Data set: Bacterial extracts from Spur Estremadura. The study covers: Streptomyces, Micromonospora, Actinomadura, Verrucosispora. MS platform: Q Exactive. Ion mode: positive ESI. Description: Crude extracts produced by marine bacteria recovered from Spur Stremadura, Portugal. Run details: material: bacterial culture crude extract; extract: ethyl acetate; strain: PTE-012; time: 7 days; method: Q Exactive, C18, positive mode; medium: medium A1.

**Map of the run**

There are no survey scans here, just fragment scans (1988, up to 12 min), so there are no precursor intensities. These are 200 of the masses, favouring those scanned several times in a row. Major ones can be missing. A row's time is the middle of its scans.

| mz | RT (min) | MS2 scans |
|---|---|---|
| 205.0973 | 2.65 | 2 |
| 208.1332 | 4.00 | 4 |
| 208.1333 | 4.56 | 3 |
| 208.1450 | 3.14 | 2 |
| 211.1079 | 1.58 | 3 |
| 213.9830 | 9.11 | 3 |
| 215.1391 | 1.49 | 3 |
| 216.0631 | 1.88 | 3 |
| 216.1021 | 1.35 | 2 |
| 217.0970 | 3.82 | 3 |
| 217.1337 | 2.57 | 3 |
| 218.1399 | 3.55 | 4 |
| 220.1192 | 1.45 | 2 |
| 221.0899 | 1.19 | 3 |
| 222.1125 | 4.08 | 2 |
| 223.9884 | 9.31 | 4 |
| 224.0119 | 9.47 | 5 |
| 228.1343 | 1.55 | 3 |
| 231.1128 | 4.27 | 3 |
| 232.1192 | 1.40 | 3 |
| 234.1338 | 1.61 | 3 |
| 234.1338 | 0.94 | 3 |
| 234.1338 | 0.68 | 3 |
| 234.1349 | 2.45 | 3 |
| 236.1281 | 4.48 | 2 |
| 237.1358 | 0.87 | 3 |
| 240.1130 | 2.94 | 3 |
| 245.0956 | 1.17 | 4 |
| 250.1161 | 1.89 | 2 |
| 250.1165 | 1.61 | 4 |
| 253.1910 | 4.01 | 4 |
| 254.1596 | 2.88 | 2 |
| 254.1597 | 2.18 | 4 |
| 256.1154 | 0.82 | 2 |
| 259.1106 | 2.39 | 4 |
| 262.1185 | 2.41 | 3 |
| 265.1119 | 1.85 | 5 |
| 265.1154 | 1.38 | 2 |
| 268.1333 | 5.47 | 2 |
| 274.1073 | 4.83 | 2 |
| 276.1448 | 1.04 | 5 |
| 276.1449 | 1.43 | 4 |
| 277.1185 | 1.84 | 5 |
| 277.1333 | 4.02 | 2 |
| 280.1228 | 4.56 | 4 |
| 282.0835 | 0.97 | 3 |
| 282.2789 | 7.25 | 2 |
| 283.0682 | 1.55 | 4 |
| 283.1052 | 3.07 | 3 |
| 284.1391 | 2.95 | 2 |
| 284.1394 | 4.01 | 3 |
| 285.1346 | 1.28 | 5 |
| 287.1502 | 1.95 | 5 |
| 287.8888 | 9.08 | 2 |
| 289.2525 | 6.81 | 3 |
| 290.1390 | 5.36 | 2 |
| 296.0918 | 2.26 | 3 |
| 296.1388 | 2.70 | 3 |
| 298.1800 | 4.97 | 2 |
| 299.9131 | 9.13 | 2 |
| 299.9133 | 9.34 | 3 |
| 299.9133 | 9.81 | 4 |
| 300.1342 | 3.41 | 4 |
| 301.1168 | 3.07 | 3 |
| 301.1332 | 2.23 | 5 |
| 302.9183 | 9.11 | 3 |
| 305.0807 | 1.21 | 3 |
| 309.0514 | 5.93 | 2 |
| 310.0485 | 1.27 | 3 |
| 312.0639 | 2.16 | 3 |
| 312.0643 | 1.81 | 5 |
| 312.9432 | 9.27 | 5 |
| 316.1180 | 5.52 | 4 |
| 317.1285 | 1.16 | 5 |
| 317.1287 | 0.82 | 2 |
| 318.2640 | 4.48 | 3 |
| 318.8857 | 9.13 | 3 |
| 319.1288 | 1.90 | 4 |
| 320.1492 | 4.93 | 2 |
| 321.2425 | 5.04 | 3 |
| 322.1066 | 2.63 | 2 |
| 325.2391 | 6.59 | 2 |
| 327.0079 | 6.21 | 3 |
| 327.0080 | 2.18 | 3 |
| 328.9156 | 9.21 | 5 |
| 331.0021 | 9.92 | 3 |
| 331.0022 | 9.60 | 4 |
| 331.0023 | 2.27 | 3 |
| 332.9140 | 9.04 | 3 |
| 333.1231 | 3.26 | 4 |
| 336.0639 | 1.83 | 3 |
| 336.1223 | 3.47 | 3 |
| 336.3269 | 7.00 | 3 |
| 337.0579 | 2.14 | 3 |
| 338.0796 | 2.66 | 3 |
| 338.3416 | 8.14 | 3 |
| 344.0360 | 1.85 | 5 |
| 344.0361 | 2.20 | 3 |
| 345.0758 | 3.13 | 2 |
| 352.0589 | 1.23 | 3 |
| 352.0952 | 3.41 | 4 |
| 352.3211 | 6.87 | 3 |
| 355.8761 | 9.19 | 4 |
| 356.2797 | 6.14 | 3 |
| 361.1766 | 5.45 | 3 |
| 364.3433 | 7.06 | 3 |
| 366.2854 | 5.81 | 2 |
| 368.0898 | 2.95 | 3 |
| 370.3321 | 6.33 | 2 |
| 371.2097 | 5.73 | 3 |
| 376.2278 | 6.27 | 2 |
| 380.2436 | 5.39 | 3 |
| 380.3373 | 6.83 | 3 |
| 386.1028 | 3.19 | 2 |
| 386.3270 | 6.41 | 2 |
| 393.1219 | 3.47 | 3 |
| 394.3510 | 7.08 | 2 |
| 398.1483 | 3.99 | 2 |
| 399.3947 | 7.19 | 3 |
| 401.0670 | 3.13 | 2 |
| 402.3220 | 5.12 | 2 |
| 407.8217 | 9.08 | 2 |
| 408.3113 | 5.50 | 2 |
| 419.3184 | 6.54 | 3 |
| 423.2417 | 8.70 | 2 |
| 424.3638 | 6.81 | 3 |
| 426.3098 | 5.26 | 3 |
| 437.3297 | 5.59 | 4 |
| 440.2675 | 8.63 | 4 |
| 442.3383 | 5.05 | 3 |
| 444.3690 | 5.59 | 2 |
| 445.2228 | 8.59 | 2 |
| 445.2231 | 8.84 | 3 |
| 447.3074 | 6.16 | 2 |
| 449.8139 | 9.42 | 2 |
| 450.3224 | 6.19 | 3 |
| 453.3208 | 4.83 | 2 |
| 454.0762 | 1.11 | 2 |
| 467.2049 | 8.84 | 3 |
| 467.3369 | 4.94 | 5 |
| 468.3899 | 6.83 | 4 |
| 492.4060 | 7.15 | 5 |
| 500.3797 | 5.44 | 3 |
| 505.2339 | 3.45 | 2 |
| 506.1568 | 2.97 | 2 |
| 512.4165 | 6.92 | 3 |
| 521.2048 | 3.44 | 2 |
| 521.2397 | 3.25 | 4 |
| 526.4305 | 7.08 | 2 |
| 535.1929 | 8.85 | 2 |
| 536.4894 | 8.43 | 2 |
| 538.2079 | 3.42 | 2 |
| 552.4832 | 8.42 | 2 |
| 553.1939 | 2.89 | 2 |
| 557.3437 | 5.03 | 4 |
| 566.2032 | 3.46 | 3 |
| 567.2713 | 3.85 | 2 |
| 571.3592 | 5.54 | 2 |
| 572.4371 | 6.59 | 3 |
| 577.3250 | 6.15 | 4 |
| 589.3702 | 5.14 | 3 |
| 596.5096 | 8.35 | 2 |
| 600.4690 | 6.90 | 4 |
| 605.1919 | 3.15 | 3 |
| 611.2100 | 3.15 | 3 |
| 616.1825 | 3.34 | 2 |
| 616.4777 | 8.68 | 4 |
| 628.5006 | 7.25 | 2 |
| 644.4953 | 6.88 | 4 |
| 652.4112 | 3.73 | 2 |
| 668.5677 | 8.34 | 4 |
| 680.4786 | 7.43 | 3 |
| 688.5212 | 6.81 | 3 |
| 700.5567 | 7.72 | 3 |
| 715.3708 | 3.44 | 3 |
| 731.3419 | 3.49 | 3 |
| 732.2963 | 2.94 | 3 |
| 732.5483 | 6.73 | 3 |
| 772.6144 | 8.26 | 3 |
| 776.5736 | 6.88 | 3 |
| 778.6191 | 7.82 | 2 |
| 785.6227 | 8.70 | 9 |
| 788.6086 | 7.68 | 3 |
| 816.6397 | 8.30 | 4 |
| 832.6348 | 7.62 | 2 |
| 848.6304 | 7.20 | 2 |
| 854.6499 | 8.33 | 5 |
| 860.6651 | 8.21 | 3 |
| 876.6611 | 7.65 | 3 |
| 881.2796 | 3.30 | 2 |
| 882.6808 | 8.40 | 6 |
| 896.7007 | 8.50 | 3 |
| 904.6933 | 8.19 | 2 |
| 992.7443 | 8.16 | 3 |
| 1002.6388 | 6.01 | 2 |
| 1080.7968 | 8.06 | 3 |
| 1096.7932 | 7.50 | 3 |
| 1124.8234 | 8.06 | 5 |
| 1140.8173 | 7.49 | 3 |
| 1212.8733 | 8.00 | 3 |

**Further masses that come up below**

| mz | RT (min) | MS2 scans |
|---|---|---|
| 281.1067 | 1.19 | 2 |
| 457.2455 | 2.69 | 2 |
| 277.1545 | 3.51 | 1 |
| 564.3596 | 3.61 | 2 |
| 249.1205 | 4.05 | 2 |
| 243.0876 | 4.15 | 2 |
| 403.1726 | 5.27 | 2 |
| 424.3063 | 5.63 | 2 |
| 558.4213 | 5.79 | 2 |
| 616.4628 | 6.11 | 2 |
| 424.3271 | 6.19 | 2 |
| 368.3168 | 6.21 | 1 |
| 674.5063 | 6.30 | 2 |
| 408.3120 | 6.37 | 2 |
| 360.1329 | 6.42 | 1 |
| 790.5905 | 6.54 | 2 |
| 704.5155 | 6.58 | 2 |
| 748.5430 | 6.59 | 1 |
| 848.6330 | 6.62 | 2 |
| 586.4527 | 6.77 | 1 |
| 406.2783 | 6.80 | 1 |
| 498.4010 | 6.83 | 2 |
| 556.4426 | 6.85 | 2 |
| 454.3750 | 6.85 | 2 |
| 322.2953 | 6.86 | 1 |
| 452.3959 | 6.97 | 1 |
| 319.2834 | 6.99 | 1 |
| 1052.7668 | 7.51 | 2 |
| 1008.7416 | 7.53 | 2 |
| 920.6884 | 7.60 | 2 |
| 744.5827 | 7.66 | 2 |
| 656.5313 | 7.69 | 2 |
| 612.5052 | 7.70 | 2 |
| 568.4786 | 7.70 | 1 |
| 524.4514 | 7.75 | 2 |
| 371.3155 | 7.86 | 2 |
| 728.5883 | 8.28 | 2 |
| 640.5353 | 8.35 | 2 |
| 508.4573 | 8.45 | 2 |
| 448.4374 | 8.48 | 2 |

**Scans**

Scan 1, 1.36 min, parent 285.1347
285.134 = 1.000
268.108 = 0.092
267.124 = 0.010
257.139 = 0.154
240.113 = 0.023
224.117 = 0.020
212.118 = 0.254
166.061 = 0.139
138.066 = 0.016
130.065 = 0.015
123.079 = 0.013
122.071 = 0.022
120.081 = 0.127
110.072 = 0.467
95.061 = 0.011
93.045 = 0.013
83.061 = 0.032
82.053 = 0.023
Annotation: Likely CYCLO(-HIS-PHE), O=C1NC(Cc2cnc[nH]2)C(=O)NC1Cc1ccccc1 or a close isomer (C15H16N4O2, [M+H]+). Confidence 0.71. Class: Carboxylic acids and derivatives.
Peak assignments:
- 83.061 C4H7N2+
- 110.072 C5H8N3+
- 120.081 C8H10N+
- 122.071 C6H8N3+
- 166.061 C7H8N3O2+
- 212.118 C13H14N3+ (loss of C2H3NO2)
- 224.117 C14H14N3+ (loss of CH3NO2)
- 240.113 C14H14N3O+ (loss of CH3NO)
- 257.139 C14H17N4O+ (loss of CO)
- 268.108 C15H14N3O2+ (loss of NH3)
- 285.134 C15H17N4O2+ precursor

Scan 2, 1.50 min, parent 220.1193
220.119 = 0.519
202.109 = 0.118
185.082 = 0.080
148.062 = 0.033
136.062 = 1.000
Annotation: Zeatin, CC(=CCNc1nc[nH]c2ncnc1-2)CO; C10H13N5O, [M+H]+. No standard was run. Confidence 0.93. Class: Imidazopyrimidines.
Peak assignments:
- 136.062 C5H6N5+ protonated adenine
- 185.082 C10H9N4+ (loss of H2O + NH3)
- 202.109 C10H12N5+ (loss of H2O)
- 220.119 C10H14N5O+ precursor
Ranked candidates for C10H13N5O [M+H]+:
- 93% Zeatin, CC(=CCNc1nc[nH]c2ncnc1-2)CO
- 7% something else

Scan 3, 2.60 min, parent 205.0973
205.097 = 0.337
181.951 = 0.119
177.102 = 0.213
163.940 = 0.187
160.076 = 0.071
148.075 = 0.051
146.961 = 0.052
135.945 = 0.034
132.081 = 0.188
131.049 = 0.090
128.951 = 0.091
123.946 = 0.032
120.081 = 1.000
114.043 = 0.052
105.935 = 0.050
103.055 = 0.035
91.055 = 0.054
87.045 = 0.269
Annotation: Tentatively O=C1CNC(=O)C(Cc2ccccc2)N1 or a related isomer (C11H12N2O2, [M+H]+). Confidence 0.55. Class: Carboxylic acids and derivatives.
Peak assignments:
- 87.045 C4H7O2+
- 91.055 C7H7+
- 120.081 C8H10N+ (loss of C3H3NO2)
- 131.049 C9H7O+ (loss of C2H6N2O)
- 132.081 C9H10N+ (loss of C2H3NO2)
- 148.075 C9H10NO+ (loss of C2H3NO)
- 160.076 C10H10NO+ (loss of CH3NO)
- 177.102 C10H13N2O+ (loss of CO)
- 205.097 C11H13N2O2+ precursor

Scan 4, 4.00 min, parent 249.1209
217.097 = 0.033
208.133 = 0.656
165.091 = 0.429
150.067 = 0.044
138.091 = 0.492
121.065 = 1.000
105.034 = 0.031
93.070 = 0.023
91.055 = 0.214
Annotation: Tentatively cyclo(L-Leu-L-4-Hyp), CC(C)CC1NC(=O)C2CC(O)CN2C1=O or a related isomer (C11H18N2O3, [M+Na]+). Confidence 0.50. Class: Carboxylic acids and derivatives. This ion alone may not settle the call.
Peak assignments:
- 91.055 C7H7+
- 121.065 C8H9O+
- 138.091 C8H12NO+
- 165.091 C10H13O2+ (loss of CH5N2NaO)

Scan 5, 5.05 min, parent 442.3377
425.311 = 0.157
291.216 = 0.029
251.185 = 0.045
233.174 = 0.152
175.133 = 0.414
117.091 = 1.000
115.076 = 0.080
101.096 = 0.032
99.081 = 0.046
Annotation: [M+NH4]+ of C21H44O8, probably PPG (7), CC(O)COC(C)COC(C)COC(C)COC(C)COC(C)COC(C)CO. Confidence 0.76. Class: Organooxygen compounds.
Peak assignments:
- 99.081 C6H11O+
- 115.076 C6H11O2+
- 117.091 C6H13O2+
- 175.133 C9H19O3+
- 233.174 C12H25O4+
- 251.185 C12H27O5+
- 425.311 C21H45O8+ (loss of NH3)
Ranked candidates for C21H44O8 [M+NH4]+:
- 76% PPG (7), CC(O)COC(C)COC(C)COC(C)COC(C)COC(C)COC(C)CO
- 4% CC(O)COCC(C)OCC(C)OCC(C)OCC(C)OCC(C)OCC(C)O
- 20% something else

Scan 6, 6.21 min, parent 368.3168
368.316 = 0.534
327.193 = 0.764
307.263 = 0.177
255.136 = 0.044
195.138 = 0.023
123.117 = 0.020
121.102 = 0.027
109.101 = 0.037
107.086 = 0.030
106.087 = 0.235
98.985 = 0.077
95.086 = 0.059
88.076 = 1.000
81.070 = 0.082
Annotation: Tentatively the lipid FA 18:2 amide of diethanolamine (C22H41NO3, [M+H]+). Confidence 0.55.
Peak assignments:
- 81.070 C6H9+
- 88.076 C4H10NO+
- 95.086 C7H11+
- 106.087 C4H12NO2+
- 307.263 C20H35O2+ (loss of C2H7NO)
- 368.316 C22H42NO3+ precursor

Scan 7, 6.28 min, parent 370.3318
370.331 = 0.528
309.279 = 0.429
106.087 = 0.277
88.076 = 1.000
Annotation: Lipid FA 18:1 amide of diethanolamine (C22H43NO3, [M+H]+); chains and positions are not fixed. Confidence 0.97.
Peak assignments:
- 88.076 C4H10NO+
- 106.087 C4H12NO2+
- 309.279 C20H37O2+ (loss of C2H7NO)
- 370.331 C22H44NO3+ precursor

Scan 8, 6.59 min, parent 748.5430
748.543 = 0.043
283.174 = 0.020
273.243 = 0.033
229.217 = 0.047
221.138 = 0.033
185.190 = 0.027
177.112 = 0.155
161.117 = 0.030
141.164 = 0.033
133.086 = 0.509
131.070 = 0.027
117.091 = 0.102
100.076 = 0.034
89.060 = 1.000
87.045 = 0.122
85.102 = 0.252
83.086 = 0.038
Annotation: Tentatively CCCCCCCCCCOCCOCCOCCOCCOCCOCCOCCOCCOCCOCCOCCOCCOCCO or a related isomer (C36H74O14, [M+NH4]+). Confidence 0.58. Class: Organooxygen compounds.
Peak assignments:
- 85.102 C6H13+
- 87.045 C4H7O2+
- 89.060 C4H9O2+
- 117.091 C6H13O2+
- 133.086 C6H13O3+
- 177.112 C8H17O4+
- 229.217 C14H29O2+
- 748.543 C36H78NO14+ precursor

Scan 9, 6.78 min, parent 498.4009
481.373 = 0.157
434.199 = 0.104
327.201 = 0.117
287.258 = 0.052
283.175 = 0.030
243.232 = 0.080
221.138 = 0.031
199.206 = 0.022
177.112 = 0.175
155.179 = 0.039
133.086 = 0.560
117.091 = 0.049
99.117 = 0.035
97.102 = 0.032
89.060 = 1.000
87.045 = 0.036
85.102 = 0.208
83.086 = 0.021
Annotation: Tentatively CCCCCCCCCCCOCCOCCOCCOCCOCCOCCOCCO or a related isomer (C25H52O8, [M+NH4]+). Confidence 0.55. Class: Organooxygen compounds.
Peak assignments:
- 85.102 C6H13+
- 89.060 C4H9O2+
- 117.091 C6H13O2+
- 133.086 C6H13O3+
- 177.112 C8H17O4+
- 243.232 C15H31O2+
- 327.201 C14H31O8+
- 481.373 C25H53O8+ (loss of NH3)

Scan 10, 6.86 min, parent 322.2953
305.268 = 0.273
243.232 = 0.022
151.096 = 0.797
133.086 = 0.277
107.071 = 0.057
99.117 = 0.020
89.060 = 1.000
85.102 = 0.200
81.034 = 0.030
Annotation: Tentatively 2-[2-(2-undecoxyethoxy)ethoxy]ethanol, CCCCCCCCCCCOCCOCCOCCO or a related isomer (C17H36O4, [M+NH4]+). Confidence 0.69. Class: Organooxygen compounds.
Peak assignments:
- 85.102 C6H13+
- 107.071 C4H11O3+
- 151.096 C6H15O4+
- 305.268 C17H37O4+ (loss of NH3)

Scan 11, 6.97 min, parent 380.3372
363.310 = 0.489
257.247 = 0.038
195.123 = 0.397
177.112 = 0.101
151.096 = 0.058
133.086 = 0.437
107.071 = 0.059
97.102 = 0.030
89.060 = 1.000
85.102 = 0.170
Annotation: Likely 3,6,9,12-Tetraoxatetracosan-1-ol, CCCCCCCCCCCCOCCOCCOCCOCCO or a close isomer (C20H42O5, [M+NH4]+). Confidence 0.73. Class: Organooxygen compounds.
Peak assignments:
- 85.102 C6H13+
- 107.071 C4H11O3+
- 151.096 C6H15O4+
- 195.123 C8H19O5+
- 363.310 C20H43O5+ (loss of NH3)

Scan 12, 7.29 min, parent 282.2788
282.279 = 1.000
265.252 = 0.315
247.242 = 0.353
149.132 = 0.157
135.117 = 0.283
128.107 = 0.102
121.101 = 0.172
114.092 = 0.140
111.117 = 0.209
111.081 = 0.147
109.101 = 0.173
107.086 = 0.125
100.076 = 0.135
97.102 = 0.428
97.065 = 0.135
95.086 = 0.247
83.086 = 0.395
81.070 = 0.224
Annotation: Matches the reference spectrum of FA 18:1 amide: C18H35NO, ion [M+H]+. Compound class: fatty acid amide.
Peak assignments:
- 81.070 C6H9+
- 83.086 C6H11+
- 95.086 C7H11+
- 97.065 C6H9O+
- 97.102 C7H13+
- 100.076 C5H10NO+
- 107.086 C8H11+
- 109.101 C8H13+
- 111.081 C7H11O+
- 111.117 C8H15+
- 114.092 C6H12NO+
- 121.101 C9H13+
- 128.107 C7H14NO+
- 135.117 C10H15+
- 149.132 C11H17+
- 247.242 C18H31+ (loss of H2O + NH3)
- 265.252 C18H33O+ (loss of NH3)
- 282.279 C18H36NO+ precursor

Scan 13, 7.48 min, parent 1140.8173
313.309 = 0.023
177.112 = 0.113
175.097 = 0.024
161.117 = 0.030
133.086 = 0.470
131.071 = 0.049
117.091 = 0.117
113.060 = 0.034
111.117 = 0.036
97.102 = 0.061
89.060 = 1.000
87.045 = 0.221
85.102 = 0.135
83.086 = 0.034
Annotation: Tentatively Polyethylene glycol cetyl ether, CCCCCCCCCCCCCCCCOCCOCCOCCOCCOCCOCCOCCOCCOCCOCCOCCOCCOCCOCCOCCOCCOCCOCCOCCOCCO or a related isomer (C56H114O21, [M+NH4]+). Confidence 0.51.
Peak assignments:
- 85.102 C6H13+
- 87.045 C4H7O2+
- 89.060 C4H9O2+
- 97.102 C7H13+
- 117.091 C6H13O2+
- 131.071 C6H11O3+
- 133.086 C6H13O3+
- 177.112 C8H17O4+
Ranked candidates for C56H114O21 [M+NH4]+:
- 37% Polyethylene glycol cetyl ether, CCCCCCCCCCCCCCCCOCCOCCOCCOCCOCCOCCOCCOCCOCCOCCOCCOCCOCCOCCOCCOCCOCCOCCOCCOCCO
- 63% something else

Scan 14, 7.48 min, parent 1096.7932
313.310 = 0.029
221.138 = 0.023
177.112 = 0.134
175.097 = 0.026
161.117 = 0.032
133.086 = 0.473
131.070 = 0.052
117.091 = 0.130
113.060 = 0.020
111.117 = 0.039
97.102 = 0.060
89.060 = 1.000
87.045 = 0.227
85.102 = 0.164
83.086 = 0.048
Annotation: Tentatively CCCCCCCCCCCCCCCCOCCOCCOCCOCCOCCOCCOCCOCCOCCOCCOCCOCCOCCOCCOCCOCCOCCOCCOCCO or a related isomer (C54H110O20, [M+NH4]+). Confidence 0.51.
Peak assignments:
- 83.086 C6H11+
- 85.102 C6H13+
- 87.045 C4H7O2+
- 89.060 C4H9O2+
- 97.102 C7H13+
- 117.091 C6H13O2+
- 131.070 C6H11O3+
- 133.086 C6H13O3+
- 177.112 C8H17O4+
Ranked candidates for C54H110O20 [M+NH4]+:
- 36% CCCCCCCCCCCCCCCCOCCOCCOCCOCCOCCOCCOCCOCCOCCOCCOCCOCCOCCOCCOCCOCCOCCOCCOCCO
- 64% something else

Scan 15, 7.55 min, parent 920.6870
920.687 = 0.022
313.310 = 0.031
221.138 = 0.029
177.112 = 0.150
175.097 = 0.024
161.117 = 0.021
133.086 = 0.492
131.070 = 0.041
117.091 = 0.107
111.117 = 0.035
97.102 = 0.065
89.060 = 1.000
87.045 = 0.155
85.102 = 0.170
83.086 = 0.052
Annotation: Tentatively CCCCCCCCCCCCCCCCOCCOCCOCCOCCOCCOCCOCCOCCOCCOCCOCCOCCOCCOCCOCCO or a related isomer (C46H94O16, [M+NH4]+). Confidence 0.51. Class: Organooxygen compounds.
Peak assignments:
- 83.086 C6H11+
- 85.102 C6H13+
- 87.045 C4H7O2+
- 89.060 C4H9O2+
- 97.102 C7H13+
- 117.091 C6H13O2+
- 131.070 C6H11O3+
- 133.086 C6H13O3+
- 177.112 C8H17O4+
- 920.687 C46H98NO16+ precursor
Ranked candidates for C46H94O16 [M+NH4]+:
- 37% CCCCCCCCCCCCCCCCOCCOCCOCCOCCOCCOCCOCCOCCOCCOCCOCCOCCOCCOCCOCCO
- 63% something else

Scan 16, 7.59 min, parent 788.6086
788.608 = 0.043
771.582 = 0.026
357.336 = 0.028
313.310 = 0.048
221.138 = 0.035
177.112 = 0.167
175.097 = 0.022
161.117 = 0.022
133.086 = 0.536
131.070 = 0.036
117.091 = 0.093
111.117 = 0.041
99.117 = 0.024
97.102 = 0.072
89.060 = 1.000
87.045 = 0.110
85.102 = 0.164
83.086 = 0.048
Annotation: Tentatively CCCCCCCCCCCCCCCCOCCOCCOCCOCCOCCOCCOCCOCCOCCOCCOCCOCCO or a related isomer (C40H82O13, [M+NH4]+). Confidence 0.52. Class: Organooxygen compounds.
Peak assignments:
- 83.086 C6H11+
- 85.102 C6H13+
- 87.045 C4H7O2+
- 89.060 C4H9O2+
- 97.102 C7H13+
- 111.117 C8H15+
- 117.091 C6H13O2+
- 133.086 C6H13O3+
- 177.112 C8H17O4+
- 313.310 C20H41O2+
- 788.608 C40H86NO13+ precursor
Ranked candidates for C40H82O13 [M+NH4]+:
- 38% CCCCCCCCCCCCCCCCOCCOCCOCCOCCOCCOCCOCCOCCOCCOCCOCCOCCO
- 5% CCCCCCCCC(CCCCCC)COCCOCCOCCOCCOCCOCCOCCOCCOCCOCCOCCOCCO
- 4% CCCCCCCCCCCCC(CC)COCCOCCOCCOCCOCCOCCOCCOCCOCCOCCOCCOCCO
- 53% something else

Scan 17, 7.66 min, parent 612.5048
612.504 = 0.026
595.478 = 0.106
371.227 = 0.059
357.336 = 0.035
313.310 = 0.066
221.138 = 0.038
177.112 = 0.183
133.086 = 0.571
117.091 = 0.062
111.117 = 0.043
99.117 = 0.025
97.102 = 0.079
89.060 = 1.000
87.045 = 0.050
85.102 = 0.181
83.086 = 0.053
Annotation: Tentatively CCCCCCCCCCCCCCCCOCCOCCOCCOCCOCCOCCOCCOCCO or a related isomer (C32H66O9, [M+NH4]+). Confidence 0.54. Class: Organooxygen compounds.
Peak assignments:
- 83.086 C6H11+
- 85.102 C6H13+
- 87.045 C4H7O2+
- 97.102 C7H13+
- 111.117 C8H15+
- 117.091 C6H13O2+
- 313.310 C20H41O2+
- 371.227 C16H35O9+
- 595.478 C32H67O9+ (loss of NH3)
- 612.504 C32H70NO9+ precursor

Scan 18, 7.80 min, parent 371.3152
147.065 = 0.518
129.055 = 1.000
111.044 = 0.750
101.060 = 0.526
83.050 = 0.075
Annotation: Di(2-ethylhexyl) adipate, C22H42O4, [M+H]+, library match (level 2). SMILES C(C)CCC(CC)COC(=O)CCCCC(=O)OCC(CC)CCCC. Compound class: Fatty Acyls.
Peak assignments:
- 83.050 C5H7O+
- 101.060 C5H9O2+
- 111.044 C6H7O2+
- 129.055 C6H9O3+
- 147.065 C6H11O4+

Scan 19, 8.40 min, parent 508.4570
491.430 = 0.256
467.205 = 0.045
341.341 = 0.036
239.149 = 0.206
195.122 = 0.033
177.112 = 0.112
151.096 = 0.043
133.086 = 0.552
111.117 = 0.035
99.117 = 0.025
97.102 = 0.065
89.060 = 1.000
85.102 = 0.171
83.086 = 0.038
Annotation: Tentatively 2-[2-[2-[2-(2-octadecoxyethoxy)ethoxy]ethoxy]ethoxy]ethanol, CCCCCCCCCCCCCCCCCCOCCOCCOCCOCCOCCO or a related isomer (C28H58O6, [M+NH4]+). Confidence 0.60. Class: Organooxygen compounds.
Peak assignments:
- 85.102 C6H13+
- 97.102 C7H13+
- 151.096 C6H15O4+
- 239.149 C10H23O6+
- 491.430 C28H59O6+ (loss of NH3)

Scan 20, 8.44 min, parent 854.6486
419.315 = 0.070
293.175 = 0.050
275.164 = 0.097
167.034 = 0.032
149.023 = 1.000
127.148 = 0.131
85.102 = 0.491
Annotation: Tentatively Diisononyl phthalate, CC(C)CCCCCCOC(=O)c1ccccc1C(=O)OCCCCCCC(C)C or a related isomer (C26H42O4, [2M+NH4]+). This ion alone may not settle the call. Confidence 0.64.
Peak assignments:
- 85.102 C6H13+
- 127.148 C9H19+
- 149.023 C8H5O3+
- 275.164 C17H23O3+
- 293.175 C17H25O4+
- 419.315 C26H43O4+

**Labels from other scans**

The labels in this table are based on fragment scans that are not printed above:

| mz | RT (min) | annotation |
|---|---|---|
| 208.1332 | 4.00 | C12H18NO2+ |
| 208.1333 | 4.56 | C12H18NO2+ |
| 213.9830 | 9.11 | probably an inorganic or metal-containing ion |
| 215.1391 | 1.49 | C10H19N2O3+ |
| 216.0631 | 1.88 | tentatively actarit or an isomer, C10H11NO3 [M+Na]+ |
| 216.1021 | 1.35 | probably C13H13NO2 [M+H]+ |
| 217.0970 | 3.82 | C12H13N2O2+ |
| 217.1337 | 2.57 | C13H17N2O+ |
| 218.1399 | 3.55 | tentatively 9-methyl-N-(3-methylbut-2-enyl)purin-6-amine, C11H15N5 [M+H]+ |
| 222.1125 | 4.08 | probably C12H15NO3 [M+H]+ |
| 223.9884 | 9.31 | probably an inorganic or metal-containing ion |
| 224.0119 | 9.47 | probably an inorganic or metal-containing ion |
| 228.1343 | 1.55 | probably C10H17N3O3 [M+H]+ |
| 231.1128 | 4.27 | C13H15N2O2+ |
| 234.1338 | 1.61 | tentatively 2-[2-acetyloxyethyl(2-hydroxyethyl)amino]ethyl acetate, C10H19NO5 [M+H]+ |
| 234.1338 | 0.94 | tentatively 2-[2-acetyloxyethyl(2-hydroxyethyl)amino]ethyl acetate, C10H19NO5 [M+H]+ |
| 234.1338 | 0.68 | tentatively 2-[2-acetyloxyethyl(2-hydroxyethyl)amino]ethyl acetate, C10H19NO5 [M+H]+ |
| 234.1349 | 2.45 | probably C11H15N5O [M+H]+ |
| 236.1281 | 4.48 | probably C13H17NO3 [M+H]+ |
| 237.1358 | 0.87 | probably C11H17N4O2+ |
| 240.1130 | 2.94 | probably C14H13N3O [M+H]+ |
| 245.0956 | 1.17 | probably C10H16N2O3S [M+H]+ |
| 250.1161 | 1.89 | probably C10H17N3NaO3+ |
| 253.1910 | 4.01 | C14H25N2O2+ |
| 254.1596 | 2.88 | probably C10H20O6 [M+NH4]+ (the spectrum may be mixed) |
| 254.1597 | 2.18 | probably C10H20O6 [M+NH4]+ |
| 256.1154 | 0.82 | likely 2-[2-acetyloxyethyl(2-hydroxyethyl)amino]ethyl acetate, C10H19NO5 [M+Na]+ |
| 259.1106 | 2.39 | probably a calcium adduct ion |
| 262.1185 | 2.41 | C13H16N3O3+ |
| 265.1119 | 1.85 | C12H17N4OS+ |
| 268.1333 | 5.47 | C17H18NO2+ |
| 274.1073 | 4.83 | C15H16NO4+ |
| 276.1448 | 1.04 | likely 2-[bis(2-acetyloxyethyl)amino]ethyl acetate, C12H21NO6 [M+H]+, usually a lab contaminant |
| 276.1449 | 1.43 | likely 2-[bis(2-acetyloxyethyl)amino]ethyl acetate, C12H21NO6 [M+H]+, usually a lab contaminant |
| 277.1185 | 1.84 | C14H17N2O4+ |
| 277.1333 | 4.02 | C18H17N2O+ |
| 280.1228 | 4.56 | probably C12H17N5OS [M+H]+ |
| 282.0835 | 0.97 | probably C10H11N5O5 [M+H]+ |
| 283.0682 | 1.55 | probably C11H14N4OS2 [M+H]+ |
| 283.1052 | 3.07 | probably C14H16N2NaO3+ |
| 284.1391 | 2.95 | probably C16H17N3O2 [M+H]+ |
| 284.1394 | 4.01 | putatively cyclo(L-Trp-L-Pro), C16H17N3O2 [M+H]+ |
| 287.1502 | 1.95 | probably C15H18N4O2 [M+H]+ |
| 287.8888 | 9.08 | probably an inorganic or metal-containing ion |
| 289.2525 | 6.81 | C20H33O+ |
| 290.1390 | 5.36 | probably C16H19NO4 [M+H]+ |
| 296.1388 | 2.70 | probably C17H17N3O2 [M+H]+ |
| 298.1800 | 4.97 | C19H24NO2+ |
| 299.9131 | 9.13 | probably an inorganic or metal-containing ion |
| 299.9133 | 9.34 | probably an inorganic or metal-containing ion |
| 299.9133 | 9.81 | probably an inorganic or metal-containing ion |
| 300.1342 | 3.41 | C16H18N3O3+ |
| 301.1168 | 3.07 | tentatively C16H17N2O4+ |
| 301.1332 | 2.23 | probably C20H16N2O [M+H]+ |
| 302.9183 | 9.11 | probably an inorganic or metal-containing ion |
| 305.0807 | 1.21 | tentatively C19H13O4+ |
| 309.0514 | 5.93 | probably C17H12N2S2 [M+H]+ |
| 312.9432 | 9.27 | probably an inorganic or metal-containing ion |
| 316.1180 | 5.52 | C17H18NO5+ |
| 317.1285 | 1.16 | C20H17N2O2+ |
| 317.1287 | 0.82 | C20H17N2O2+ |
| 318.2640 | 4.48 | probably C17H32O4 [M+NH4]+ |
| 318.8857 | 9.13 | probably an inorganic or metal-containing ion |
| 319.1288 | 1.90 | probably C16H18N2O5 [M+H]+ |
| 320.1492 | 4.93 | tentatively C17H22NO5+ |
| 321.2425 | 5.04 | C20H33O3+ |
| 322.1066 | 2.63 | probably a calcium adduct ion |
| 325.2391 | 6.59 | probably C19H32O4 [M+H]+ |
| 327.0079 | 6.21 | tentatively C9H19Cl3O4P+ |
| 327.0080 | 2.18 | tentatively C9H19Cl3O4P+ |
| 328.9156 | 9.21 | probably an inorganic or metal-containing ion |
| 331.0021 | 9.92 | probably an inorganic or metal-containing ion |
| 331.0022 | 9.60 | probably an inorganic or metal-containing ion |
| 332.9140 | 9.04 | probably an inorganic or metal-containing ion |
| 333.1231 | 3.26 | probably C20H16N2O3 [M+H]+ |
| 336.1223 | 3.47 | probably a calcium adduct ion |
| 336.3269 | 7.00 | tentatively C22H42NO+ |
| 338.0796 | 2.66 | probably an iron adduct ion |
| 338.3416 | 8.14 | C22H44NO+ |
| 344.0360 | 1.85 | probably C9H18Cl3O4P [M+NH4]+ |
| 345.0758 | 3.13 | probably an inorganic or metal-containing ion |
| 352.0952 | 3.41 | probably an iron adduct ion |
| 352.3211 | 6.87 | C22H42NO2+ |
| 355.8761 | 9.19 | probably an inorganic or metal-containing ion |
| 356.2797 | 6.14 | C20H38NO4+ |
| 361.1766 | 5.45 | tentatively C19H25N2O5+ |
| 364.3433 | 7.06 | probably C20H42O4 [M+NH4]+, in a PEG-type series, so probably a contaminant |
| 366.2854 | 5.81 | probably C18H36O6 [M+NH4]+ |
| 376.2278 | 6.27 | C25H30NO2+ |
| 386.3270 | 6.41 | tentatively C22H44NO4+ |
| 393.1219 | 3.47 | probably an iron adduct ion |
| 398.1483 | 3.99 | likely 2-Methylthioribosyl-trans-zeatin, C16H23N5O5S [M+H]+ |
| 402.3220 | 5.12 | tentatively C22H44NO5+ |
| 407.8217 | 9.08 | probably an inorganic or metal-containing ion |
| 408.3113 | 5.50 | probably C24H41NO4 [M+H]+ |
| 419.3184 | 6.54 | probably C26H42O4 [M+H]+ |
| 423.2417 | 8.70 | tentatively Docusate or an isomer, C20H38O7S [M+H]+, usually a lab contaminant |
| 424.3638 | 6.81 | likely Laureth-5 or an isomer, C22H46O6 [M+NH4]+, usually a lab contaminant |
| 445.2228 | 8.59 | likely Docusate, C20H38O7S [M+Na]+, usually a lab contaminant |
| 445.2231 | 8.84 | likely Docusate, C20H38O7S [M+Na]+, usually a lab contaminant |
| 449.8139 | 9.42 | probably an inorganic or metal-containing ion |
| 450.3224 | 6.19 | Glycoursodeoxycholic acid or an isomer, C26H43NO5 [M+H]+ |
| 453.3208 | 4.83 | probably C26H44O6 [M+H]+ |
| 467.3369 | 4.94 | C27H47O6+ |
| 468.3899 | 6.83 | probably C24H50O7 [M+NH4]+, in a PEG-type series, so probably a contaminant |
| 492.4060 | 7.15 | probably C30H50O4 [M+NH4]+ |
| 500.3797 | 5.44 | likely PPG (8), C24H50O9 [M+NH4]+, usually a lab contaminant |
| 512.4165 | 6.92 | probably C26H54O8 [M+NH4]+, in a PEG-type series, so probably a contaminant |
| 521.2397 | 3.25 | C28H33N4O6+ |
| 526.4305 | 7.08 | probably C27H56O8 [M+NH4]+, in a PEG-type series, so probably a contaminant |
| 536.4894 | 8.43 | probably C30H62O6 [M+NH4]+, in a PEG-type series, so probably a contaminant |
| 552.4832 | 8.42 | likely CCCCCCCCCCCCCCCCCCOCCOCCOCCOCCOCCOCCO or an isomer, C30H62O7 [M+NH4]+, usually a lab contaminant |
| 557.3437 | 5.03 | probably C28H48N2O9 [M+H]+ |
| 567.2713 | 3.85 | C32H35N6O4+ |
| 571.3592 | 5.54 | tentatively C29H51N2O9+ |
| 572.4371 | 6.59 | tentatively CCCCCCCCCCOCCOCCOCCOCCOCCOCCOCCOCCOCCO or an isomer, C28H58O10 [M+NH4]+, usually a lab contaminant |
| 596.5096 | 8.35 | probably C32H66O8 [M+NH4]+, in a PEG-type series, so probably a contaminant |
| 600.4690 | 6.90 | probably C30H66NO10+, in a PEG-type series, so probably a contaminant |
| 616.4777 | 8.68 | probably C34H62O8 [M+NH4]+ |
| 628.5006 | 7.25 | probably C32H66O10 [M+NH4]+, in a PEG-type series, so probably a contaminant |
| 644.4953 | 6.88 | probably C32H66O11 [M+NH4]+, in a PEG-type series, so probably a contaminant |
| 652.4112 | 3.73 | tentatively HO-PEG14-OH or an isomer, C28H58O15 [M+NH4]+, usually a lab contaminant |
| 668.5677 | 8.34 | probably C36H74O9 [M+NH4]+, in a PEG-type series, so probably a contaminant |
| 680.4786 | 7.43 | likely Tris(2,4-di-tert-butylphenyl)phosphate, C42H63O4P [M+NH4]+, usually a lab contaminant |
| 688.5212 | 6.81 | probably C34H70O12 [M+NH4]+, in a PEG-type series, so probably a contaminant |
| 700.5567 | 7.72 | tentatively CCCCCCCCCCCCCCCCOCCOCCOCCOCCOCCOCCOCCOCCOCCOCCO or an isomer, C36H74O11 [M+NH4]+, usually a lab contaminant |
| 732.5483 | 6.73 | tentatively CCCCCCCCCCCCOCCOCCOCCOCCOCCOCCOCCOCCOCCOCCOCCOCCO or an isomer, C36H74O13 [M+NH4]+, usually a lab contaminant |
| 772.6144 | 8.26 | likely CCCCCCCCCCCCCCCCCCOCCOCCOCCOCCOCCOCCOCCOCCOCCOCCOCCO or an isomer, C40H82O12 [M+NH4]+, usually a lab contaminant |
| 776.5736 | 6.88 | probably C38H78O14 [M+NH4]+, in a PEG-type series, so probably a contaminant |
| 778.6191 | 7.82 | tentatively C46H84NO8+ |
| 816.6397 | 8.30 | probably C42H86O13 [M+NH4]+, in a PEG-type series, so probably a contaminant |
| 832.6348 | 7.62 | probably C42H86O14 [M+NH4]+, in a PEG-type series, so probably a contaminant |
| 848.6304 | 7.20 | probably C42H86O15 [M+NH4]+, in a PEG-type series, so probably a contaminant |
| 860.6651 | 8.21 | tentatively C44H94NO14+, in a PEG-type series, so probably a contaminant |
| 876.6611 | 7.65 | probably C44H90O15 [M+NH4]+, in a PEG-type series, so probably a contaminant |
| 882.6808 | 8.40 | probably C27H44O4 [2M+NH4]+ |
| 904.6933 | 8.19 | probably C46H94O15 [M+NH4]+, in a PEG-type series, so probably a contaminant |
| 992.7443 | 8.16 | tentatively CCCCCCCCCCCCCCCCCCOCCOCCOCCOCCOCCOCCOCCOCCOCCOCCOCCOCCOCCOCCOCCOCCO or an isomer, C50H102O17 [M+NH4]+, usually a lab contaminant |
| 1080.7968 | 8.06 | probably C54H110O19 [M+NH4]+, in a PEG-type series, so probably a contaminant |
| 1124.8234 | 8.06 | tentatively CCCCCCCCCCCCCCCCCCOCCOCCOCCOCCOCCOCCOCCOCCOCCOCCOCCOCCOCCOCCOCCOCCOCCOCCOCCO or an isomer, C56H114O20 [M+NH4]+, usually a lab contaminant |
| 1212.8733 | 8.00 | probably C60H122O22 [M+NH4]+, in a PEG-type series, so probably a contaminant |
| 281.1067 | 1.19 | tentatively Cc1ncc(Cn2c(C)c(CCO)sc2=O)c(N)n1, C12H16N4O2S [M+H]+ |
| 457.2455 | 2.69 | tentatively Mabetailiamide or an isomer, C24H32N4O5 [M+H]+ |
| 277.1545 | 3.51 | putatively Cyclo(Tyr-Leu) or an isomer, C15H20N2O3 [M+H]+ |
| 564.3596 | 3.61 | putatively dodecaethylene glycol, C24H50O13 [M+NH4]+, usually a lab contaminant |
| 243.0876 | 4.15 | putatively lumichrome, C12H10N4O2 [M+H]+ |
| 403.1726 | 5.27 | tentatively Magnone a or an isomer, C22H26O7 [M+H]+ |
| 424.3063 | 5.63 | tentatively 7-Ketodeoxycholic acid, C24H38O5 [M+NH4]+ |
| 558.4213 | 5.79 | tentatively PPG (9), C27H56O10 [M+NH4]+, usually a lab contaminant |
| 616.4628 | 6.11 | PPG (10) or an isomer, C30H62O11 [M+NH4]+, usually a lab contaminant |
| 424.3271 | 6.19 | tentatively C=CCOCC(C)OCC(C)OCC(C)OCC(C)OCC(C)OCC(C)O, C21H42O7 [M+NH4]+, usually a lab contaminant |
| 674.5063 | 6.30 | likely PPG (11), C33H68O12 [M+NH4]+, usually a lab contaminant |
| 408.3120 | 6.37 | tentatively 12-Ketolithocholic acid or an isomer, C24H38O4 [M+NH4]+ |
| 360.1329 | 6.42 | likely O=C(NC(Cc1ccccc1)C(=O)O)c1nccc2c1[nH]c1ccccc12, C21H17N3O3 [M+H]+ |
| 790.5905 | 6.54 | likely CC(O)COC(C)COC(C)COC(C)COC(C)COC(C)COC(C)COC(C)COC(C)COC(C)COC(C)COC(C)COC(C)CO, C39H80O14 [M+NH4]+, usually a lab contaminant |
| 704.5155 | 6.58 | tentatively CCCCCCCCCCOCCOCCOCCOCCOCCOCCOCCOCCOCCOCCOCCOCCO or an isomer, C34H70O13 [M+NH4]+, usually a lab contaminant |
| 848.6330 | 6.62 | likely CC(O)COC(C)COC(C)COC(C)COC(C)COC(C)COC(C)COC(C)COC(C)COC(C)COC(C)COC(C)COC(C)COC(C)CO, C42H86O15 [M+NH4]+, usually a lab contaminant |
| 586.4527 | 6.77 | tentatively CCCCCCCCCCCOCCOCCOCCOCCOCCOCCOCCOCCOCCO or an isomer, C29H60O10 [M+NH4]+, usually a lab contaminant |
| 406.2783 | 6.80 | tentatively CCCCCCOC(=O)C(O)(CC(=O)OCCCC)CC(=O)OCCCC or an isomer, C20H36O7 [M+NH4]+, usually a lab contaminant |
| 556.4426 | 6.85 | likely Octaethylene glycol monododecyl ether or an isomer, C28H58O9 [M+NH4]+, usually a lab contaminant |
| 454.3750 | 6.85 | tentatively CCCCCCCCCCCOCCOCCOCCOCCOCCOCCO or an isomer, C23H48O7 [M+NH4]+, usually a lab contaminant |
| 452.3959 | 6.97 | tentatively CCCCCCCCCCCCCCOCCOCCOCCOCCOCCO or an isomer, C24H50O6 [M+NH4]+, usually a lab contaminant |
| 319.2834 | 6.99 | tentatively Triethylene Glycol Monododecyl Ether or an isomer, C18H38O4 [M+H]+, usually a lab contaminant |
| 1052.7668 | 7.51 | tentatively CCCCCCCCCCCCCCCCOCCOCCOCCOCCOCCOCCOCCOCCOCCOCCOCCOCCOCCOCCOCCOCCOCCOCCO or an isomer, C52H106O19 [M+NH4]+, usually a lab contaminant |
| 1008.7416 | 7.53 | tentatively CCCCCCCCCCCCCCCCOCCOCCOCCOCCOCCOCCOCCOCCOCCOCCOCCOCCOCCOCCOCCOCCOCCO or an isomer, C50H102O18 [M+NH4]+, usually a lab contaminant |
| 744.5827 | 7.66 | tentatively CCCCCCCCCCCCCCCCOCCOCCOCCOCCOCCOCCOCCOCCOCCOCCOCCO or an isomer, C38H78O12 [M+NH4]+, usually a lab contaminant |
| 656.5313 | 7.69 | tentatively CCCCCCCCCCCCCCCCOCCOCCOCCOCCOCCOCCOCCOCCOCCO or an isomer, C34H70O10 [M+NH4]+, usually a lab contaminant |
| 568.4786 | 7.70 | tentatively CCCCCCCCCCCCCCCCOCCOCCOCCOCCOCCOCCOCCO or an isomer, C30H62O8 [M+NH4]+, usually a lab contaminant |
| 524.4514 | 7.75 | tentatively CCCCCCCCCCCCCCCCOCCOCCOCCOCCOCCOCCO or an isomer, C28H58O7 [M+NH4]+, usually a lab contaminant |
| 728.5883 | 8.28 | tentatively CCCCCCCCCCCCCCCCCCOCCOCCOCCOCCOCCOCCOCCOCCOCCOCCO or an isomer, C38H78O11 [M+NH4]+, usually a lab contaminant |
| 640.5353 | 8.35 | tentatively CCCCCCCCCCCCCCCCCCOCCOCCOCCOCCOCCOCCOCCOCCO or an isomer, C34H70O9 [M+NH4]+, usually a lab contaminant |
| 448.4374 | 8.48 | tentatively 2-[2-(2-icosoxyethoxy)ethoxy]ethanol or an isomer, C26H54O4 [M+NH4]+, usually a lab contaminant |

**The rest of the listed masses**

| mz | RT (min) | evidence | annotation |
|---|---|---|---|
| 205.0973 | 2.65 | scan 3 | tentatively O=C1CNC(=O)C(Cc2ccccc2)N1 or an isomer, C11H12N2O2 [M+H]+ |
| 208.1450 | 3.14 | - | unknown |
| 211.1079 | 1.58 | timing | probably [M+H-NH3]+ of the molecule that gives 228.1343 (C10H17N3O3) |
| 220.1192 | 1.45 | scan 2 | Zeatin, C10H13N5O [M+H]+ |
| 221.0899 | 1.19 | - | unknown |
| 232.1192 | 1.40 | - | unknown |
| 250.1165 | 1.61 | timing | probably [M+Na]+ of the molecule that gives 228.1343 (C10H17N3O3) |
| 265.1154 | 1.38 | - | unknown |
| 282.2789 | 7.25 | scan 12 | putatively FA 18:1 amide, C18H35NO [M+H]+, usually a lab contaminant |
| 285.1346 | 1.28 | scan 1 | likely CYCLO(-HIS-PHE) or an isomer, C15H16N4O2 [M+H]+ |
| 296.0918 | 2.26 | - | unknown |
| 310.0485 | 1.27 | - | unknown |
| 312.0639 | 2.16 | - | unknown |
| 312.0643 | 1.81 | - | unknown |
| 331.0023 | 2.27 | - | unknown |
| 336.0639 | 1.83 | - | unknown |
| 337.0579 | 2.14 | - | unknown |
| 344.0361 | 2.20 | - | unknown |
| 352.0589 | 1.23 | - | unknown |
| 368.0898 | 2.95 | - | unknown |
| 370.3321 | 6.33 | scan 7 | FA 18:1 amide of diethanolamine, C22H43NO3 [M+H]+, usually a lab contaminant |
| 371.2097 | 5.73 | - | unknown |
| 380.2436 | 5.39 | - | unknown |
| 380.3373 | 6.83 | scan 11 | likely 3,6,9,12-Tetraoxatetracosan-1-ol or an isomer, C20H42O5 [M+NH4]+, usually a lab contaminant |
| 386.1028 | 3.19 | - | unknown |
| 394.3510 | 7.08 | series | probably a PEG-type polymer or detergent, in a series with steps of C2H4O |
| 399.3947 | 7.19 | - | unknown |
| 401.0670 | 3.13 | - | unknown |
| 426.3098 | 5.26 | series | probably a PEG-type polymer or detergent, in a series with steps of C2H4O |
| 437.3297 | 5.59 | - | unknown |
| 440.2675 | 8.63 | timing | probably [M+NH4]+ of the molecule that gives 445.2228 (likely Docusate), usually a lab contaminant |
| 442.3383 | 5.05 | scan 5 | likely PPG (7), C21H44O8 [M+NH4]+, usually a lab contaminant |
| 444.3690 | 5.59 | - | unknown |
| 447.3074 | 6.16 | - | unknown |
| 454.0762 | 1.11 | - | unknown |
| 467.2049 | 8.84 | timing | probably [M+2Na-H]+ of the molecule that gives 445.2231 (likely Docusate), usually a lab contaminant |
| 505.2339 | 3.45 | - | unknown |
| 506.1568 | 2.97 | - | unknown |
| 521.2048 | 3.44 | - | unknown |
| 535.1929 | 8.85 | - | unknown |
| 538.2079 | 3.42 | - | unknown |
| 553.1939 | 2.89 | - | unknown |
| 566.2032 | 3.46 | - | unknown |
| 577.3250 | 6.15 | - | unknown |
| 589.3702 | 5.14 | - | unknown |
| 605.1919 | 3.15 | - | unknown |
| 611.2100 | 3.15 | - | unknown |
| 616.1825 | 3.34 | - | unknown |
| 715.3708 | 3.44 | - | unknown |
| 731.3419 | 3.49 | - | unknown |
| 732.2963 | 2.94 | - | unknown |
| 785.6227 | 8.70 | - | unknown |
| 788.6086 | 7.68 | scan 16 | tentatively CCCCCCCCCCCCCCCCOCCOCCOCCOCCOCCOCCOCCOCCOCCOCCOCCOCCO or an isomer, C40H82O13 [M+NH4]+, usually a lab contaminant |
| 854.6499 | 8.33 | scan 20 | tentatively Diisononyl phthalate or an isomer, C26H42O4 [2M+NH4]+, usually a lab contaminant |
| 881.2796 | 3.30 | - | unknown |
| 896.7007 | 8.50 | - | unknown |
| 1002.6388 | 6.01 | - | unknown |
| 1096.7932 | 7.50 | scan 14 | tentatively CCCCCCCCCCCCCCCCOCCOCCOCCOCCOCCOCCOCCOCCOCCOCCOCCOCCOCCOCCOCCOCCOCCOCCOCCO or an isomer, C54H110O20 [M+NH4]+, usually a lab contaminant |
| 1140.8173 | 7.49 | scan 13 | tentatively Polyethylene glycol cetyl ether or an isomer, C56H114O21 [M+NH4]+, usually a lab contaminant |
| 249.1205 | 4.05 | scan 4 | tentatively cyclo(L-Leu-L-4-Hyp) or an isomer, C11H18N2O3 [M+Na]+ |
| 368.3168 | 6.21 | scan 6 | tentatively FA 18:2 amide of diethanolamine, C22H41NO3 [M+H]+, usually a lab contaminant |
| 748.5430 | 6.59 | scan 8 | tentatively CCCCCCCCCCOCCOCCOCCOCCOCCOCCOCCOCCOCCOCCOCCOCCOCCO or an isomer, C36H74O14 [M+NH4]+, usually a lab contaminant |
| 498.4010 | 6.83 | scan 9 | tentatively CCCCCCCCCCCOCCOCCOCCOCCOCCOCCOCCO or an isomer, C25H52O8 [M+NH4]+, usually a lab contaminant |
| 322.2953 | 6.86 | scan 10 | tentatively 2-[2-(2-undecoxyethoxy)ethoxy]ethanol or an isomer, C17H36O4 [M+NH4]+, usually a lab contaminant |
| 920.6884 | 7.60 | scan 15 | tentatively CCCCCCCCCCCCCCCCOCCOCCOCCOCCOCCOCCOCCOCCOCCOCCOCCOCCOCCOCCOCCO or an isomer, C46H94O16 [M+NH4]+, usually a lab contaminant |
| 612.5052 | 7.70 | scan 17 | tentatively CCCCCCCCCCCCCCCCOCCOCCOCCOCCOCCOCCOCCOCCO or an isomer, C32H66O9 [M+NH4]+, usually a lab contaminant |
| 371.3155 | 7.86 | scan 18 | putatively Di(2-ethylhexyl) adipate, C22H42O4 [M+H]+, usually a lab contaminant |
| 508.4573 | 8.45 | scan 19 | tentatively 2-[2-[2-[2-(2-octadecoxyethoxy)ethoxy]ethoxy]ethoxy]ethanol or an isomer, C28H58O6 [M+NH4]+, usually a lab contaminant |

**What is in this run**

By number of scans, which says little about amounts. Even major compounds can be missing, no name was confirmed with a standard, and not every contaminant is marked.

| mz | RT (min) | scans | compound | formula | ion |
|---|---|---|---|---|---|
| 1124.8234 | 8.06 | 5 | tentatively CCCCCCCCCCCCCCCCCCOCCOCCOCCOCCOCCOCCOCCOCCOCCOCCOCCOCCOCCOCCOCCOCCOCCOCCOCCO or an isomer, usually a lab contaminant | C56H114O20 | [M+NH4]+ |
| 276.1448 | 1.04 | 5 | likely 2-[bis(2-acetyloxyethyl)amino]ethyl acetate, usually a lab contaminant | C12H21NO6 | [M+H]+ |
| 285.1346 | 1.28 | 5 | likely CYCLO(-HIS-PHE) or an isomer | C15H16N4O2 | [M+H]+ |
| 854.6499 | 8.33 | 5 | tentatively Diisononyl phthalate or an isomer, usually a lab contaminant | C26H42O4 | [2M+NH4]+ |
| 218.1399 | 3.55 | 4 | tentatively 9-methyl-N-(3-methylbut-2-enyl)purin-6-amine | C11H15N5 | [M+H]+ |
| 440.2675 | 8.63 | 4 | likely Docusate, usually a lab contaminant | C20H38O7S | probably [M+NH4]+ |
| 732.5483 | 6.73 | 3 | tentatively CCCCCCCCCCCCOCCOCCOCCOCCOCCOCCOCCOCCOCCOCCOCCOCCO or an isomer, usually a lab contaminant | C36H74O13 | [M+NH4]+ |
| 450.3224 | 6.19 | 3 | Glycoursodeoxycholic acid or an isomer | C26H43NO5 | [M+H]+ |
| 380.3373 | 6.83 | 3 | likely 3,6,9,12-Tetraoxatetracosan-1-ol or an isomer, usually a lab contaminant | C20H42O5 | [M+NH4]+ |
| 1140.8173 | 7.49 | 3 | tentatively Polyethylene glycol cetyl ether or an isomer, usually a lab contaminant | C56H114O21 | [M+NH4]+ |
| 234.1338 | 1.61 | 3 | tentatively 2-[2-acetyloxyethyl(2-hydroxyethyl)amino]ethyl acetate | C10H19NO5 | [M+H]+ |
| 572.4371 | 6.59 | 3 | tentatively CCCCCCCCCCOCCOCCOCCOCCOCCOCCOCCOCCOCCO or an isomer, usually a lab contaminant | C28H58O10 | [M+NH4]+ |
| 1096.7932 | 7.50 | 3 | tentatively CCCCCCCCCCCCCCCCOCCOCCOCCOCCOCCOCCOCCOCCOCCOCCOCCOCCOCCOCCOCCOCCOCCOCCOCCO or an isomer, usually a lab contaminant | C54H110O20 | [M+NH4]+ |
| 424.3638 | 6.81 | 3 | likely Laureth-5 or an isomer, usually a lab contaminant | C22H46O6 | [M+NH4]+ |
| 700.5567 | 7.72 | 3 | tentatively CCCCCCCCCCCCCCCCOCCOCCOCCOCCOCCOCCOCCOCCOCCOCCO or an isomer, usually a lab contaminant | C36H74O11 | [M+NH4]+ |
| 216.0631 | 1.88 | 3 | tentatively actarit or an isomer | C10H11NO3 | [M+Na]+ |
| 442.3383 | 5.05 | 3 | likely PPG (7), usually a lab contaminant | C21H44O8 | [M+NH4]+ |
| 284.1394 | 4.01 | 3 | putatively cyclo(L-Trp-L-Pro) | C16H17N3O2 | [M+H]+ |
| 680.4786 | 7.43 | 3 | likely Tris(2,4-di-tert-butylphenyl)phosphate, usually a lab contaminant | C42H63O4P | [M+NH4]+ |
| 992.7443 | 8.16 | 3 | tentatively CCCCCCCCCCCCCCCCCCOCCOCCOCCOCCOCCOCCOCCOCCOCCOCCOCCOCCOCCOCCOCCOCCO or an isomer, usually a lab contaminant | C50H102O17 | [M+NH4]+ |
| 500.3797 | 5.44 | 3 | likely PPG (8), usually a lab contaminant | C24H50O9 | [M+NH4]+ |
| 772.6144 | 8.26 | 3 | likely CCCCCCCCCCCCCCCCCCOCCOCCOCCOCCOCCOCCOCCOCCOCCOCCOCCO or an isomer, usually a lab contaminant | C40H82O12 | [M+NH4]+ |
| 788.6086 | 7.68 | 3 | tentatively CCCCCCCCCCCCCCCCOCCOCCOCCOCCOCCOCCOCCOCCOCCOCCOCCOCCO or an isomer, usually a lab contaminant | C40H82O13 | [M+NH4]+ |
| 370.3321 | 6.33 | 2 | FA 18:1 amide of diethanolamine, usually a lab contaminant | C22H43NO3 | [M+H]+ |
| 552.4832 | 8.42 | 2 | likely CCCCCCCCCCCCCCCCCCOCCOCCOCCOCCOCCOCCO or an isomer, usually a lab contaminant | C30H62O7 | [M+NH4]+ |
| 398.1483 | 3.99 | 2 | likely 2-Methylthioribosyl-trans-zeatin | C16H23N5O5S | [M+H]+ |
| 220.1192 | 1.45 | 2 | Zeatin | C10H13N5O | [M+H]+ |
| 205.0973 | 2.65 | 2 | tentatively O=C1CNC(=O)C(Cc2ccccc2)N1 or an isomer | C11H12N2O2 | [M+H]+ |
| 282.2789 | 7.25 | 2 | putatively FA 18:1 amide, usually a lab contaminant | C18H35NO | [M+H]+ |
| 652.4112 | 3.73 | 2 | tentatively HO-PEG14-OH or an isomer, usually a lab contaminant | C28H58O15 | [M+NH4]+ |
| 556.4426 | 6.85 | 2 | likely Octaethylene glycol monododecyl ether or an isomer, usually a lab contaminant | C28H58O9 | [M+NH4]+ |
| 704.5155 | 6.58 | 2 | tentatively CCCCCCCCCCOCCOCCOCCOCCOCCOCCOCCOCCOCCOCCOCCOCCO or an isomer, usually a lab contaminant | C34H70O13 | [M+NH4]+ |
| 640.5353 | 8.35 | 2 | tentatively CCCCCCCCCCCCCCCCCCOCCOCCOCCOCCOCCOCCOCCOCCO or an isomer, usually a lab contaminant | C34H70O9 | [M+NH4]+ |
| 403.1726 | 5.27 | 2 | tentatively Magnone a or an isomer | C22H26O7 | [M+H]+ |
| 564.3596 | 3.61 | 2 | putatively dodecaethylene glycol, usually a lab contaminant | C24H50O13 | [M+NH4]+ |
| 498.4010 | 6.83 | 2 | tentatively CCCCCCCCCCCOCCOCCOCCOCCOCCOCCOCCO or an isomer, usually a lab contaminant | C25H52O8 | [M+NH4]+ |
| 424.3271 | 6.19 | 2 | tentatively C=CCOCC(C)OCC(C)OCC(C)OCC(C)OCC(C)OCC(C)O, usually a lab contaminant | C21H42O7 | [M+NH4]+ |
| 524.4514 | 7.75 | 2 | tentatively CCCCCCCCCCCCCCCCOCCOCCOCCOCCOCCOCCO or an isomer, usually a lab contaminant | C28H58O7 | [M+NH4]+ |
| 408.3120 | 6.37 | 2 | tentatively 12-Ketolithocholic acid or an isomer | C24H38O4 | [M+NH4]+ |
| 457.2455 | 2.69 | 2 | tentatively Mabetailiamide or an isomer | C24H32N4O5 | [M+H]+ |
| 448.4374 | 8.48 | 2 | tentatively 2-[2-(2-icosoxyethoxy)ethoxy]ethanol or an isomer, usually a lab contaminant | C26H54O4 | [M+NH4]+ |
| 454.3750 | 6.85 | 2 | tentatively CCCCCCCCCCCOCCOCCOCCOCCOCCOCCO or an isomer, usually a lab contaminant | C23H48O7 | [M+NH4]+ |
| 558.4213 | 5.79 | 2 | tentatively PPG (9), usually a lab contaminant | C27H56O10 | [M+NH4]+ |
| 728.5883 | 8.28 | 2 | tentatively CCCCCCCCCCCCCCCCCCOCCOCCOCCOCCOCCOCCOCCOCCOCCOCCO or an isomer, usually a lab contaminant | C38H78O11 | [M+NH4]+ |
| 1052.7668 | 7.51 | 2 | tentatively CCCCCCCCCCCCCCCCOCCOCCOCCOCCOCCOCCOCCOCCOCCOCCOCCOCCOCCOCCOCCOCCOCCOCCO or an isomer, usually a lab contaminant | C52H106O19 | [M+NH4]+ |
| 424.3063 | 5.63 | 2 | tentatively 7-Ketodeoxycholic acid | C24H38O5 | [M+NH4]+ |
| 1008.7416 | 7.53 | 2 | tentatively CCCCCCCCCCCCCCCCOCCOCCOCCOCCOCCOCCOCCOCCOCCOCCOCCOCCOCCOCCOCCOCCOCCO or an isomer, usually a lab contaminant | C50H102O18 | [M+NH4]+ |
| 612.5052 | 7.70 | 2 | tentatively CCCCCCCCCCCCCCCCOCCOCCOCCOCCOCCOCCOCCOCCO or an isomer, usually a lab contaminant | C32H66O9 | [M+NH4]+ |
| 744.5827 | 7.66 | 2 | tentatively CCCCCCCCCCCCCCCCOCCOCCOCCOCCOCCOCCOCCOCCOCCOCCOCCO or an isomer, usually a lab contaminant | C38H78O12 | [M+NH4]+ |
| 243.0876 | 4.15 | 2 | putatively lumichrome | C12H10N4O2 | [M+H]+ |
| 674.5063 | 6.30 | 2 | likely PPG (11), usually a lab contaminant | C33H68O12 | [M+NH4]+ |
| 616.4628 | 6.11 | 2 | PPG (10) or an isomer, usually a lab contaminant | C30H62O11 | [M+NH4]+ |
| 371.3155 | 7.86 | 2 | putatively Di(2-ethylhexyl) adipate, usually a lab contaminant | C22H42O4 | [M+H]+ |
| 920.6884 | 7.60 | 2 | tentatively CCCCCCCCCCCCCCCCOCCOCCOCCOCCOCCOCCOCCOCCOCCOCCOCCOCCOCCOCCOCCO or an isomer, usually a lab contaminant | C46H94O16 | [M+NH4]+ |
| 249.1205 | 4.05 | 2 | tentatively cyclo(L-Leu-L-4-Hyp) or an isomer | C11H18N2O3 | [M+Na]+ |
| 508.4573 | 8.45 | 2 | tentatively 2-[2-[2-[2-(2-octadecoxyethoxy)ethoxy]ethoxy]ethoxy]ethanol or an isomer, usually a lab contaminant | C28H58O6 | [M+NH4]+ |
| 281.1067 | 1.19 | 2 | tentatively Cc1ncc(Cn2c(C)c(CCO)sc2=O)c(N)n1 | C12H16N4O2S | [M+H]+ |
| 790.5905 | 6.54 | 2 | likely CC(O)COC(C)COC(C)COC(C)COC(C)COC(C)COC(C)COC(C)COC(C)COC(C)COC(C)COC(C)COC(C)CO, usually a lab contaminant | C39H80O14 | [M+NH4]+ |
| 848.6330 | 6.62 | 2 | likely CC(O)COC(C)COC(C)COC(C)COC(C)COC(C)COC(C)COC(C)COC(C)COC(C)COC(C)COC(C)COC(C)COC(C)CO, usually a lab contaminant | C42H86O15 | [M+NH4]+ |
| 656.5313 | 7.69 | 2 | tentatively CCCCCCCCCCCCCCCCOCCOCCOCCOCCOCCOCCOCCOCCOCCO or an isomer, usually a lab contaminant | C34H70O10 | [M+NH4]+ |
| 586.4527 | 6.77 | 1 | tentatively CCCCCCCCCCCOCCOCCOCCOCCOCCOCCOCCOCCOCCO or an isomer, usually a lab contaminant | C29H60O10 | [M+NH4]+ |
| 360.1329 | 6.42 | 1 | likely O=C(NC(Cc1ccccc1)C(=O)O)c1nccc2c1[nH]c1ccccc12 | C21H17N3O3 | [M+H]+ |
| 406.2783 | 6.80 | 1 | tentatively CCCCCCOC(=O)C(O)(CC(=O)OCCCC)CC(=O)OCCCC or an isomer, usually a lab contaminant | C20H36O7 | [M+NH4]+ |
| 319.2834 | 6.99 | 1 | tentatively Triethylene Glycol Monododecyl Ether or an isomer, usually a lab contaminant | C18H38O4 | [M+H]+ |
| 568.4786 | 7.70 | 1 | tentatively CCCCCCCCCCCCCCCCOCCOCCOCCOCCOCCOCCOCCO or an isomer, usually a lab contaminant | C30H62O8 | [M+NH4]+ |
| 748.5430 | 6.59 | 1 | tentatively CCCCCCCCCCOCCOCCOCCOCCOCCOCCOCCOCCOCCOCCOCCOCCOCCO or an isomer, usually a lab contaminant | C36H74O14 | [M+NH4]+ |
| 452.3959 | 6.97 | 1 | tentatively CCCCCCCCCCCCCCOCCOCCOCCOCCOCCO or an isomer, usually a lab contaminant | C24H50O6 | [M+NH4]+ |
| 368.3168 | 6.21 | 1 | tentatively FA 18:2 amide of diethanolamine, usually a lab contaminant | C22H41NO3 | [M+H]+ |
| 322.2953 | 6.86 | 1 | tentatively 2-[2-(2-undecoxyethoxy)ethoxy]ethanol or an isomer, usually a lab contaminant | C17H36O4 | [M+NH4]+ |
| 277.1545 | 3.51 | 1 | putatively Cyclo(Tyr-Leu) or an isomer | C15H20N2O3 | [M+H]+ |